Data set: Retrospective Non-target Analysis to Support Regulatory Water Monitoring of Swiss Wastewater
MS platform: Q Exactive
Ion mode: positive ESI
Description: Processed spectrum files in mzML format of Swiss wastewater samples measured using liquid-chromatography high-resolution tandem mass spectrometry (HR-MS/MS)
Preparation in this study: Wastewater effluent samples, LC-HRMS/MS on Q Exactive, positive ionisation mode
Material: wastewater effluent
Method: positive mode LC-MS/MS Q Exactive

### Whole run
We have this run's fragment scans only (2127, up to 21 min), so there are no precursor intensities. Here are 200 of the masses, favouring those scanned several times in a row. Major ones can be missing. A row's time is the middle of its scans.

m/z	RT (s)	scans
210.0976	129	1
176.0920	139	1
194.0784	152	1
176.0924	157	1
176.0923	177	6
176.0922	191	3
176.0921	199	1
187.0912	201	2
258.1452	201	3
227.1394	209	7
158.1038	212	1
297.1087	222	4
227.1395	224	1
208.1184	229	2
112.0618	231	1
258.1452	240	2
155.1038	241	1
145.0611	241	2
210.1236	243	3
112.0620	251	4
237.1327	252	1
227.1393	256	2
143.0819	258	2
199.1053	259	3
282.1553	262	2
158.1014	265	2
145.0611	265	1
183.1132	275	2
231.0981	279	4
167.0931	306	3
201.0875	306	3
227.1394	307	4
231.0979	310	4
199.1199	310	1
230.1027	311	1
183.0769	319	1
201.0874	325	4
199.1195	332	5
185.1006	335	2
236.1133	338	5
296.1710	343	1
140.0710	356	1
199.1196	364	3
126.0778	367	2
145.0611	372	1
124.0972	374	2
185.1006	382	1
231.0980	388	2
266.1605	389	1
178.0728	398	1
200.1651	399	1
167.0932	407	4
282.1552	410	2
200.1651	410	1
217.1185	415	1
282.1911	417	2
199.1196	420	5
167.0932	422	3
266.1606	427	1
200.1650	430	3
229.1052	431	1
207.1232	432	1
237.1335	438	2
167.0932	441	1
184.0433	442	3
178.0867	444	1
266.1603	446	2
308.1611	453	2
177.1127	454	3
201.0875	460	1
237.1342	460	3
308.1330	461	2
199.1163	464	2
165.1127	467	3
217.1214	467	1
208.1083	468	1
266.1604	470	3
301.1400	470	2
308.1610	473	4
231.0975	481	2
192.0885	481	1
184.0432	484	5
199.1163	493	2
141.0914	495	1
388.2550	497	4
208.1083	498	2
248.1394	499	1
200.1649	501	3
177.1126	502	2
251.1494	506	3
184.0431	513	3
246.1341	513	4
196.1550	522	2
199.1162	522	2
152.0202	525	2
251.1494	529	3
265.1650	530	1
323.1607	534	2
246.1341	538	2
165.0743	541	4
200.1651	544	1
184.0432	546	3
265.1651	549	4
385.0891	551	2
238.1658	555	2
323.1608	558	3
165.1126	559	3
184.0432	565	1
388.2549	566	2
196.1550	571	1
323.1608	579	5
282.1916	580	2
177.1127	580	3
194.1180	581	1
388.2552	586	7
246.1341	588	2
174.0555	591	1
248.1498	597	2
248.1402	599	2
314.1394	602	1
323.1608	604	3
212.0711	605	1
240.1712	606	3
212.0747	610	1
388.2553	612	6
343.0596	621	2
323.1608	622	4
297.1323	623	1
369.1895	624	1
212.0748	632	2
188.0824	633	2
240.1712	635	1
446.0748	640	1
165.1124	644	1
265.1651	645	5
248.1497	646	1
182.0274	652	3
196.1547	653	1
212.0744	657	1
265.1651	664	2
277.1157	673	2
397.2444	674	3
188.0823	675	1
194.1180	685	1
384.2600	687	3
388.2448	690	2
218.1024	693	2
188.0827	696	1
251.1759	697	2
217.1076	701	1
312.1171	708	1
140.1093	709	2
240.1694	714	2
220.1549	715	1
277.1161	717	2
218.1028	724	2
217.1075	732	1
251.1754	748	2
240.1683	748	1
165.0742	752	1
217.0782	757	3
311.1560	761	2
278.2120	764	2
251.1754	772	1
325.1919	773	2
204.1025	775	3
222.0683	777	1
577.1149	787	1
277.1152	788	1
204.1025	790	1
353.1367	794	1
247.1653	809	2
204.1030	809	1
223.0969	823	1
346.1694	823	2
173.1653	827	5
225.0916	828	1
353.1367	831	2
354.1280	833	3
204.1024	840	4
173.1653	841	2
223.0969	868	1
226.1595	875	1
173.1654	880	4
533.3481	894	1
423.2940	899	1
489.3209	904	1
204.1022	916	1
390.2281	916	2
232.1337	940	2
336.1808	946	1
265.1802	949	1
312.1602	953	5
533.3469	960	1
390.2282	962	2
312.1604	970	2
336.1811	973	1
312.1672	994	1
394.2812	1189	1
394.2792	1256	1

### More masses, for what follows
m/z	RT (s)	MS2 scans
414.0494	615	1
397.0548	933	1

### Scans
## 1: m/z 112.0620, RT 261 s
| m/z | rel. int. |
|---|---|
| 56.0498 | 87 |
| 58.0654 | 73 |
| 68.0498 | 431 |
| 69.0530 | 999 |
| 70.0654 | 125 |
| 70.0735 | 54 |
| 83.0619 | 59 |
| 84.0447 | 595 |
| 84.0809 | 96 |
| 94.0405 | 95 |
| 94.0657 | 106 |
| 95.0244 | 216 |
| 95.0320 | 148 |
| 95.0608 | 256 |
Likely formula C3H5N5 ([M+H]+, ion C3H6N5+).

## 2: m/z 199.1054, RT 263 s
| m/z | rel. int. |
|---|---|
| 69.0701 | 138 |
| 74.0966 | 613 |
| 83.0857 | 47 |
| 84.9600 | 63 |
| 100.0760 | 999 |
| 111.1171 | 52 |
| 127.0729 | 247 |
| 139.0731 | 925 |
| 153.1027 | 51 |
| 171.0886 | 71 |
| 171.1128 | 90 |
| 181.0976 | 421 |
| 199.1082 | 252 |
Likely formula C9H14N2O3 ([M+H]+, ion C9H15N2O3+). Confidence 0.72.
Fragment ions: 69.0701 C5H9+; 74.0966 C4H12N+; 83.0857 C6H11+; 100.0760 C5H10NO+ (loss of C4H5NO2); 111.1171 C8H15+ (loss of CN2O3); 153.1027 C8H13N2O+ (loss of CH2O2); 171.1128 C8H15N2O2+ (loss of CO); 181.0976 C9H13N2O2+ (loss of H2O); 199.1082 C9H15N2O3+ precursor

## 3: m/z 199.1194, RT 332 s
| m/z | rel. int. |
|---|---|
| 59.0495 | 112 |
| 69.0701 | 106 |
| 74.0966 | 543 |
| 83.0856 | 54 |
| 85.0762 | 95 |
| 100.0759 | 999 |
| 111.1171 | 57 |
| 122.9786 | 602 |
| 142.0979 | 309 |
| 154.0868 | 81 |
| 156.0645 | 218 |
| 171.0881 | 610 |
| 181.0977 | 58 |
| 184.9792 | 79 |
Likely formula C8H14N4O2 ([M+H]+, ion C8H15N4O2+). Confidence 0.86.
Fragment ions: 59.0495 C3H7O+; 69.0701 C5H9+; 74.0966 C4H12N+; 83.0856 C6H11+; 85.0762 C4H9N2+; 100.0759 C5H10NO+ (loss of C3H5N3O); 142.0979 C6H12N3O+ (loss of C2H3NO); 156.0645 C5H8N4O2+•; 171.0881 C6H11N4O2+ (loss of C2H4)

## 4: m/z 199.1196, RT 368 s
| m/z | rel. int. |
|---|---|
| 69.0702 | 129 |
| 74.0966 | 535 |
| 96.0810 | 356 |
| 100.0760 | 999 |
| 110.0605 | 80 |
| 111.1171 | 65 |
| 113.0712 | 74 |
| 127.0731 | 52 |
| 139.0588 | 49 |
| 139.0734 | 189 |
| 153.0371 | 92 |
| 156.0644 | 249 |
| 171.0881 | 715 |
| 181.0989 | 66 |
Likely formula C8H14N4O2 ([M+H]+, ion C8H15N4O2+). Confidence 0.84.
Fragment ions: 69.0702 C5H9+; 74.0966 C4H12N+; 96.0810 C6H10N+; 100.0760 C5H10NO+ (loss of C3H5N3O); 110.0605 C6H8NO+ (loss of C2H7N3O); 113.0712 C5H9N2O+ (loss of C3H6N2O); 156.0644 C5H8N4O2+•; 171.0881 C6H11N4O2+ (loss of C2H4)

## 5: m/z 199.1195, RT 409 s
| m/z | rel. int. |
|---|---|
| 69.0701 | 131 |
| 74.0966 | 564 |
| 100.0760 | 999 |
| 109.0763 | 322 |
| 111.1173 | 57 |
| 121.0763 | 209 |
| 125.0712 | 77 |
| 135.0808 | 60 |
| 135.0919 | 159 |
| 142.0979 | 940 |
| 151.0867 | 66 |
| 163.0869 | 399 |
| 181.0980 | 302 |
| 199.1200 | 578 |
Likely formula C8H14N4O2 ([M+H]+, ion C8H15N4O2+). Confidence 0.95.
Fragment ions: 69.0701 C5H9+; 74.0966 C4H12N+; 100.0760 C5H10NO+ (loss of C3H5N3O); 109.0763 C6H9N2+ (loss of C2H6N2O2); 121.0763 C7H9N2+ (loss of CH6N2O2); 125.0712 C6H9N2O+ (loss of C2H6N2O); 142.0979 C6H12N3O+ (loss of C2H3NO); 199.1200 C8H15N4O2+ precursor
Chance of each structure for C8H14N4O2 [M+H]+: Mebicar, CN1C(=O)N(C)C2C1N(C)C(=O)N2C, p=6%; CCN(CC)C(=O)Nc1nonc1C (in silico), p=4%; not listed, p=90%

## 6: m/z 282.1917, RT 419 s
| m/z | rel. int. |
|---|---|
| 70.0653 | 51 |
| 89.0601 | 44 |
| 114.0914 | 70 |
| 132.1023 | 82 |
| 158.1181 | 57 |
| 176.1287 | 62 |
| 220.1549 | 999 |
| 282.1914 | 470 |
Tentatively 2-[2-[bis[2-(2-hydroxyethoxy)ethyl]amino]ethoxy]ethanol, OCCOCCN(CCOCCO)CCOCCO (C12H27NO6, [M+H]+). Confidence 0.61.
Fragment ions: 70.0653 C4H8N+; 89.0601 C4H9O2+; 114.0914 C6H12NO+; 132.1023 C6H14NO2+; 176.1287 C8H18NO3+; 220.1549 C10H22NO4+ (loss of C2H6O2); 282.1914 C12H28NO6+ precursor
Chance of each structure for C12H27NO6 [M+H]+: 2-[2-[bis[2-(2-hydroxyethoxy)ethyl]amino]ethoxy]ethanol, OCCOCCN(CCOCCO)CCOCCO, p=61%; 1-[1-[bis[1-(1-hydroxyethoxy)ethyl]amino]ethoxy]ethanol, CC(O)OC(C)N(C(C)OC(C)O)C(C)OC(C)O, p=6%; not listed, p=33%

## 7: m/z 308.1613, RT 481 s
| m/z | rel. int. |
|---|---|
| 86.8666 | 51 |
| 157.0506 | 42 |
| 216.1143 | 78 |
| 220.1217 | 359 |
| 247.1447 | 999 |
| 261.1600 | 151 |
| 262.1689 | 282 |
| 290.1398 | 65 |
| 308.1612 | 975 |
Ion C15H22N3O4+; neutral C15H21N3O4, RDBE 7; structure open.
Fragment ions: 157.0506 C7H9O4+; 216.1143 C12H14N3O+ (loss of C3H8O3); 220.1217 C12H16N2O2+•; 247.1447 C14H19N2O2+ (loss of CH3NO2); 308.1612 C15H22N3O4+ precursor

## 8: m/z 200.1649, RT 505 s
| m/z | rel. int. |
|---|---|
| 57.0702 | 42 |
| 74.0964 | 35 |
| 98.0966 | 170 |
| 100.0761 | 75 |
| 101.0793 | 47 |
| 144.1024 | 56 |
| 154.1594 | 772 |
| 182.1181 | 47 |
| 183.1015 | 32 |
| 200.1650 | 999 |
Likely formula C11H21NO2 ([M+H]+, ion C11H22NO2+). Confidence 0.96. Likely class: Carboxylic acids and derivatives.
Fragment ions: 57.0702 C4H9+; 74.0964 C4H12N+; 98.0966 C6H12N+; 100.0761 C5H10NO+; 144.1024 C7H14NO2+ (loss of C4H8); 154.1594 C10H20N+ (loss of CH2O2); 200.1650 C11H22NO2+ precursor

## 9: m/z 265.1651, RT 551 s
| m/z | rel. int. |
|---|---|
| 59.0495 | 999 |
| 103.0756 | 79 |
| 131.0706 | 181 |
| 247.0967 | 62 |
Likely formula C12H24O6 ([M+H]+, ion C12H25O6+). Confidence 0.98.
Fragment ions: 59.0495 C3H7O+; 103.0756 C5H11O2+; 131.0706 C6H11O3+
Chance of each structure for C12H24O6 [M+H]+: CC(O)COC(C)COC(C)COC(C)C(=O)O (in silico), p=16%; 2-[2-(2-hydroxypropoxy)propoxy]propyl 2-hydroxypropanoate, CC(O)COC(C)COC(C)COC(=O)C(C)O, p=11%; CC(CO)OCC(C)OCC(C)OCC(O)C=O, p=3%; not listed, p=70%

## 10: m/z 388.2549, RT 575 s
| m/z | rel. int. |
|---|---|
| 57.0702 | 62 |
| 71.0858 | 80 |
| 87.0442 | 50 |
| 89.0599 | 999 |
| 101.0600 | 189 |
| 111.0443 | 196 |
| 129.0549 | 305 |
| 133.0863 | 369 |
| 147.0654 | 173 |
[M+NH4]+ of C16H34O9; probably Octaethylene glycol, OCCOCCOCCOCCOCCOCCOCCOCCO or a near isomer. Confidence 0.81. Likely class: Organooxygen compounds.
Fragment ions: 57.0702 C4H9+; 71.0858 C5H11+; 87.0442 C4H7O2+; 89.0599 C4H9O2+; 101.0600 C5H9O2+; 111.0443 C6H7O2+; 129.0549 C6H9O3+; 133.0863 C6H13O3+; 147.0654 C6H11O4+
Chance of each structure for C16H34O9 [M+NH4]+: Octaethylene glycol, OCCOCCOCCOCCOCCOCCOCCOCCO, p=44%; not listed, p=56%

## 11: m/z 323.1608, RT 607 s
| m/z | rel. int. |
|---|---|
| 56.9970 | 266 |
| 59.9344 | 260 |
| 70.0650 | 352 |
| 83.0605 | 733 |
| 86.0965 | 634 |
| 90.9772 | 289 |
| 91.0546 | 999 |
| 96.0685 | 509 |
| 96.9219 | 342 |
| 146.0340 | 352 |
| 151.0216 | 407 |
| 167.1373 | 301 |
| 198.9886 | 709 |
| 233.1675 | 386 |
Likely formula C16H22N2O5 ([M+H]+, ion C16H23N2O5+). This scan alone may not settle the call. Confidence 0.75.
Fragment ions: 56.9970 C2HO2+; 70.0650 C4H8N+; 83.0605 C4H7N2+; 86.0965 C5H12N+; 91.0546 C7H7+

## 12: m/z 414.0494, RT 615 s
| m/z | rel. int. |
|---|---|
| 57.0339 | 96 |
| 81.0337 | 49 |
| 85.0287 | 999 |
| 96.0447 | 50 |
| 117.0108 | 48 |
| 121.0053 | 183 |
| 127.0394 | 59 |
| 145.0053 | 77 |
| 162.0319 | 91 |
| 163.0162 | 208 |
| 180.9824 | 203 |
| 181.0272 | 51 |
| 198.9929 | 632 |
Level 3: C12H19Cl3O8 | [M+NH4]+ | Sucralose or isomer | C1(O)C(O)C(CCl)OC1(CCl)OC1OC(CO)C(Cl)C(O)C1O. (Organic oxygen compounds / Organooxygen compounds).
Fragment ions: 85.0287 C4H5O2+; 121.0053 C4H6ClO2+; 127.0394 C6H7O3+; 145.0053 C6H6ClO2+; 162.0319 C6H9ClNO2+; 163.0162 C6H8ClO3+; 180.9824 C6H7Cl2O2+; 198.9929 C6H9Cl2O3+

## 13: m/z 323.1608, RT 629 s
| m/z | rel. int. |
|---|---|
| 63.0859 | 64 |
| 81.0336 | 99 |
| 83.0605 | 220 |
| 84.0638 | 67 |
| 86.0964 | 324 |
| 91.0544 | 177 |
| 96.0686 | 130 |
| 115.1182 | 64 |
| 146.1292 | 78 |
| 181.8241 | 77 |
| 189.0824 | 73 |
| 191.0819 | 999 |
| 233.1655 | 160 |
Likely formula C16H22N2O5 ([M+H]+, ion C16H23N2O5+). Confidence 0.93.
Fragment ions: 81.0336 C5H5O+; 83.0605 C4H7N2+; 86.0964 C5H12N+; 91.0544 C7H7+; 191.0819 C10H11N2O2+; 233.1655 C14H21N2O+ (loss of C2H2O4)

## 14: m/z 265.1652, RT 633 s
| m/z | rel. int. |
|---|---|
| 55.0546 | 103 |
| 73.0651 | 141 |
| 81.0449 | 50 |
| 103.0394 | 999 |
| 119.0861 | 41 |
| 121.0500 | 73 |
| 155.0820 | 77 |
Likely formula C12H24O6 ([M+H]+, ion C12H25O6+). Confidence 0.90.
Fragment ions: 55.0546 C4H7+; 73.0651 C4H9O+; 103.0394 C4H7O3+; 119.0861 C9H11+; 121.0500 C4H9O4+

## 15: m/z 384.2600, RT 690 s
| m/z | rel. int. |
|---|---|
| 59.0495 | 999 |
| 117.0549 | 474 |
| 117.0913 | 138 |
Likely formula C17H34O8 ([M+NH4]+, ion C17H38NO8+). Confidence 0.96.
Fragment ions: 59.0495 C3H7O+; 117.0549 C5H9O3+; 117.0913 C6H13O2+

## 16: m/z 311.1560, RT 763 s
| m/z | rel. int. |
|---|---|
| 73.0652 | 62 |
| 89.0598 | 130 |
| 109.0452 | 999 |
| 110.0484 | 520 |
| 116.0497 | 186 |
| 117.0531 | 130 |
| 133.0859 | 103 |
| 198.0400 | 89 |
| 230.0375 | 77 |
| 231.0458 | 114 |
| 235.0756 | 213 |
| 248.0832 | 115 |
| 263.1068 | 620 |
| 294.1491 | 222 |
Likely N-desmethyl-citalopram, CNCCCC1(c2ccc(F)cc2)OCc2cc(C#N)ccc21 (C19H19FN2O, [M+H]+). Confidence 0.80.
Fragment ions: 73.0652 C4H9O+; 109.0452 C7H6F+ fluorobenzyl; 110.0484 C5H6N2O+•; 116.0497 C8H6N+
Chance of each structure for C19H19FN2O [M+H]+: N-desmethyl-citalopram, CNCCCC1(c2ccc(F)cc2)OCc2cc(C#N)ccc21, p=80%; not listed, p=20%

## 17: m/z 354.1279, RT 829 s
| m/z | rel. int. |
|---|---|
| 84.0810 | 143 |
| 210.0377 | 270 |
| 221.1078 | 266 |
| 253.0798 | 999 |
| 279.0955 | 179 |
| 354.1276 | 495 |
Likely formula C19H19N3O2S ([M+H]+, ion C19H20N3O2S+). Confidence 0.99. Likely class: Benzothiazepines.
Fragment ions: 84.0810 C5H10N+; 210.0377 C13H8NS+; 221.1078 C15H13N2+; 253.0798 C15H13N2S+; 279.0955 C17H15N2S+ (loss of C2H5NO2); 354.1276 C19H20N3O2S+ precursor
Chance of each structure for C19H19N3O2S [M+H]+: O=C(O)CN1CCN(C2=Nc3ccccc3Sc3ccccc32)CC1 (in silico), p=20%; not listed, p=80%

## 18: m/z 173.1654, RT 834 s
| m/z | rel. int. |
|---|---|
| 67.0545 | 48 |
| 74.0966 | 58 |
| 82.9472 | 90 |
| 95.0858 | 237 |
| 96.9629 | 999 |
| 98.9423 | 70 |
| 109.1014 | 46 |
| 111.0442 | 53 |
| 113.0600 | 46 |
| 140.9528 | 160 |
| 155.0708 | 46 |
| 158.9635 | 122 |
Likely formula C9H20N2O ([M+H]+, ion C9H21N2O+). Some main peaks are unassigned, so the spectrum may be mixed.

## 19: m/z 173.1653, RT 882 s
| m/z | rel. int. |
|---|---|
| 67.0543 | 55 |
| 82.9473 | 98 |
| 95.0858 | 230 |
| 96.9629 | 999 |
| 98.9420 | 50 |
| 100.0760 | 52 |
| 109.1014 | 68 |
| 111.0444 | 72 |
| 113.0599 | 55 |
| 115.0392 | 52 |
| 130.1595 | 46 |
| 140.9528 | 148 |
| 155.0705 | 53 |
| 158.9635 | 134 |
Likely formula C9H20N2O ([M+H]+, ion C9H21N2O+). Some main peaks are unassigned, so the spectrum may be mixed.

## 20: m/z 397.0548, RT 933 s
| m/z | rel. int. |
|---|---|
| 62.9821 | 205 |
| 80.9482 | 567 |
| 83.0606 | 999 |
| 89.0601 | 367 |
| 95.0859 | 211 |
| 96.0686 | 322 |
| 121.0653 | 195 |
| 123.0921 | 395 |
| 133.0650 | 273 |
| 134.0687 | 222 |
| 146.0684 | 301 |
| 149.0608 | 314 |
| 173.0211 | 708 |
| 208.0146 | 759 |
Tentatively Fluopyram, O=C(NCCc1ncc(C(F)(F)F)cc1Cl)c1ccccc1C(F)(F)F (C16H11ClF6N2O, [M+H]+). Confidence 0.69. Likely class: Benzene and substituted derivatives.
Fragment ions: 83.0606 C4H7N2+; 95.0859 C7H11+; 121.0653 C8H9O+; 123.0921 C7H11N2+; 133.0650 C9H9O+; 208.0146 C8H6ClF3N+
Chance of each structure for C16H11ClF6N2O [M+H]+: Fluopyram, O=C(NCCc1ncc(C(F)(F)F)cc1Cl)c1ccccc1C(F)(F)F, p=69%; not listed, p=31%

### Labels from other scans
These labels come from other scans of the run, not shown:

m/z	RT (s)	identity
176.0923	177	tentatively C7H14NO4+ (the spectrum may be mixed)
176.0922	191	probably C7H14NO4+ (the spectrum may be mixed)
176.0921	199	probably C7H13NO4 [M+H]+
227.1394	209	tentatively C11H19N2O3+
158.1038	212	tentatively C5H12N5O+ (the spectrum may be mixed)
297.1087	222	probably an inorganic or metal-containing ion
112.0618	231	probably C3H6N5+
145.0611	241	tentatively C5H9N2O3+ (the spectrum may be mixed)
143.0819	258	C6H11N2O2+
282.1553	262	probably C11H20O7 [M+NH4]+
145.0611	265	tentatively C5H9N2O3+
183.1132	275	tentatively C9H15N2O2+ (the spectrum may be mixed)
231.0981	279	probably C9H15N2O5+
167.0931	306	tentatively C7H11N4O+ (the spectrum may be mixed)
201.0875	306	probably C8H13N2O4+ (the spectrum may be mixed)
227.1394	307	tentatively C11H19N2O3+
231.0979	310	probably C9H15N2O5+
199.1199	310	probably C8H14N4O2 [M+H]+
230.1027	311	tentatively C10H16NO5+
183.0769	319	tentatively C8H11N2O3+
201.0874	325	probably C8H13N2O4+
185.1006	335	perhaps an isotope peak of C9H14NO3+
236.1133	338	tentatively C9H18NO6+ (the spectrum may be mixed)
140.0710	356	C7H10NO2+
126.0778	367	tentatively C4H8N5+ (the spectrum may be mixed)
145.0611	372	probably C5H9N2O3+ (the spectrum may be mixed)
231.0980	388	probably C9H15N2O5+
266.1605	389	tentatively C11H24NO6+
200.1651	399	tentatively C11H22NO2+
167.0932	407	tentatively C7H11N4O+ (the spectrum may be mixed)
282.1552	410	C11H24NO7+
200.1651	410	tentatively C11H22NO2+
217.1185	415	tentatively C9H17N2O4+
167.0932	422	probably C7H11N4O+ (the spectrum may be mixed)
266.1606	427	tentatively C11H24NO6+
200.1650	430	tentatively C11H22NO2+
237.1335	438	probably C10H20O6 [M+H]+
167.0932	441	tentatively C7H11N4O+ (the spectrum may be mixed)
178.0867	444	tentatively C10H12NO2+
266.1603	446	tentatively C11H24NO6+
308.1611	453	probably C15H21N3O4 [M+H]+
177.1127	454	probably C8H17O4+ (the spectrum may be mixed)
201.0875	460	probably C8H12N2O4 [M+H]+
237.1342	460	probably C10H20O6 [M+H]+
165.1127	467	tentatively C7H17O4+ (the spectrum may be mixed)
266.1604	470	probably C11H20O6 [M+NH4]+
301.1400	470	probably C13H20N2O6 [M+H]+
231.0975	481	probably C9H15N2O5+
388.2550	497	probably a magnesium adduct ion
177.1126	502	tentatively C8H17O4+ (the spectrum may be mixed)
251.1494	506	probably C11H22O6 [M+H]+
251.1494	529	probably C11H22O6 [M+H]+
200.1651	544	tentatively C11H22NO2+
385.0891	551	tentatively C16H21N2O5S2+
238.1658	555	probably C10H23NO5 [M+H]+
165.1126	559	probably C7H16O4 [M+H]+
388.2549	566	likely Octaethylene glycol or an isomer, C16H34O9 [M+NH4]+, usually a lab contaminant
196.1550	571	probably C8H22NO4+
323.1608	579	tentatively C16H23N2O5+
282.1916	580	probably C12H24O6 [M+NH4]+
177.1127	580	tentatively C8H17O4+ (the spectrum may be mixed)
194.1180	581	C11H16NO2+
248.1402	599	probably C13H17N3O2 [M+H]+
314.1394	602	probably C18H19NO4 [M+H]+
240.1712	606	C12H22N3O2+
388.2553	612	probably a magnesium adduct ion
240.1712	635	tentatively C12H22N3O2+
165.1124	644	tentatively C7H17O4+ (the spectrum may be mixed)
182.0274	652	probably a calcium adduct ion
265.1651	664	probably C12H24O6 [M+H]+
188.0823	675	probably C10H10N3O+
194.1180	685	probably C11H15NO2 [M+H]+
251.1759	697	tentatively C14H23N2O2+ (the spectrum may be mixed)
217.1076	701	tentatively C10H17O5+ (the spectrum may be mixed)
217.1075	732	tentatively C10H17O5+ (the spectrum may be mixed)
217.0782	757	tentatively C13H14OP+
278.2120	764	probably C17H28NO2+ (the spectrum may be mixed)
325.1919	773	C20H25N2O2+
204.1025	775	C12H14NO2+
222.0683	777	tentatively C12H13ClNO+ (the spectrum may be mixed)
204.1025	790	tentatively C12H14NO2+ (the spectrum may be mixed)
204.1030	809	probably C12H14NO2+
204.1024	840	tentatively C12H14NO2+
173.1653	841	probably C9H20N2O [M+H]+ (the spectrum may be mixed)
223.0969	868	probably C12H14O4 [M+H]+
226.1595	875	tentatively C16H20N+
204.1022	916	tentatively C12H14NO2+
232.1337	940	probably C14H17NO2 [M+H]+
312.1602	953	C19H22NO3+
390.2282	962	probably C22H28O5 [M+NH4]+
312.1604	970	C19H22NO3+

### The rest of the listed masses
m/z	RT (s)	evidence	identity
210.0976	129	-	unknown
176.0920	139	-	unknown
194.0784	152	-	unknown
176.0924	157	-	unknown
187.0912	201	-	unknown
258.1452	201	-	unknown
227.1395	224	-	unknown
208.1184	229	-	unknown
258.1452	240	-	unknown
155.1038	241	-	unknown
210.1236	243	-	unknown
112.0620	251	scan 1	probably C3H5N5 [M+H]+
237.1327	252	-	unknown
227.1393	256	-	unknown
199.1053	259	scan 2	probably C9H14N2O3 [M+H]+
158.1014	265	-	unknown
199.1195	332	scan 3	probably C8H14N4O2 [M+H]+
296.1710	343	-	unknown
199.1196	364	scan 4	probably C8H14N4O2 [M+H]+
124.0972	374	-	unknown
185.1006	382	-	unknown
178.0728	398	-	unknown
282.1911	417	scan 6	tentatively 2-[2-[bis[2-(2-hydroxyethoxy)ethyl]amino]ethoxy]ethanol, C12H27NO6 [M+H]+, usually a lab contaminant
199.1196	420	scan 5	probably C8H14N4O2 [M+H]+
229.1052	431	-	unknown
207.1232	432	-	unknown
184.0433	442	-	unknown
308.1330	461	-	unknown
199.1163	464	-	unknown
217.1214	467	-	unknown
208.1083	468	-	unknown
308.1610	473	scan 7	C15H22N3O4+
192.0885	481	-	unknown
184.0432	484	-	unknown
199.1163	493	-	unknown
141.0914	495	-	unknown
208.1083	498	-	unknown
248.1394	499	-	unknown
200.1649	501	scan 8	probably C11H21NO2 [M+H]+
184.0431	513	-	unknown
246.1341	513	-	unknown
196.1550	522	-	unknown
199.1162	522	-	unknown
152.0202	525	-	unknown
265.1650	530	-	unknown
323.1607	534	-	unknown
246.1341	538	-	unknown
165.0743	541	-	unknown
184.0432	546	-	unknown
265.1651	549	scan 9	probably C12H24O6 [M+H]+
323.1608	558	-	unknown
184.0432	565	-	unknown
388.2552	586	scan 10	likely Octaethylene glycol or an isomer, C16H34O9 [M+NH4]+, usually a lab contaminant
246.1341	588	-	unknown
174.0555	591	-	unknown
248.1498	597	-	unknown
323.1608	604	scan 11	probably C16H22N2O5 [M+H]+
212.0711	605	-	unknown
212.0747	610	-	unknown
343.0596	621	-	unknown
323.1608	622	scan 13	probably C16H22N2O5 [M+H]+
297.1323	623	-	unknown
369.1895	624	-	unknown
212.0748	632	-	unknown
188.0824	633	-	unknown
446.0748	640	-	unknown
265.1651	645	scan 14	probably C12H24O6 [M+H]+
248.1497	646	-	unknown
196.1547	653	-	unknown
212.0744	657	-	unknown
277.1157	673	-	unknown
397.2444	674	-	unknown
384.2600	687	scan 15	probably C17H34O8 [M+NH4]+
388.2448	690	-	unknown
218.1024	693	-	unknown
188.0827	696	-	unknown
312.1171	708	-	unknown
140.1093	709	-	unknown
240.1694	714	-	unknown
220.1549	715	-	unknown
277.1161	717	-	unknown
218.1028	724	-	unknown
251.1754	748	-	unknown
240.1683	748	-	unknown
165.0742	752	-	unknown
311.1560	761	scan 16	likely N-desmethyl-citalopram, C19H19FN2O [M+H]+
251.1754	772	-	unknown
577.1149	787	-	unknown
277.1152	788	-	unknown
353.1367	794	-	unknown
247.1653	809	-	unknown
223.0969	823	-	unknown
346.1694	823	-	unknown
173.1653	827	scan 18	probably C9H20N2O [M+H]+ (the spectrum may be mixed)
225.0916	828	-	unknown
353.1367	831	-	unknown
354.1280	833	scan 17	probably C19H19N3O2S [M+H]+
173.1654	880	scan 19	probably C9H20N2O [M+H]+ (the spectrum may be mixed)
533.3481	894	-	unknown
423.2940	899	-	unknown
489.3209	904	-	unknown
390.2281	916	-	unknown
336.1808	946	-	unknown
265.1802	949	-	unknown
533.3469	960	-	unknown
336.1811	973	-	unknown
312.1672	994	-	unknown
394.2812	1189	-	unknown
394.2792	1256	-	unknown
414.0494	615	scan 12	tentatively Sucralose or an isomer, C12H19Cl3O8 [M+NH4]+
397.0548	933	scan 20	tentatively Fluopyram, C16H11ClF6N2O [M+H]+

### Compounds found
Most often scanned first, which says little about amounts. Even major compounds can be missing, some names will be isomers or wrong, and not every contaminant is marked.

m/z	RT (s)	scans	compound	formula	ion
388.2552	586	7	likely Octaethylene glycol or an isomer, usually a lab contaminant	C16H34O9	[M+NH4]+
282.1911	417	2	tentatively 2-[2-[bis[2-(2-hydroxyethoxy)ethyl]amino]ethoxy]ethanol, usually a lab contaminant	C12H27NO6	[M+H]+
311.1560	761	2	likely N-desmethyl-citalopram	C19H19FN2O	[M+H]+
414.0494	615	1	tentatively Sucralose or an isomer	C12H19Cl3O8	[M+NH4]+
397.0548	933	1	tentatively Fluopyram	C16H11ClF6N2O	[M+H]+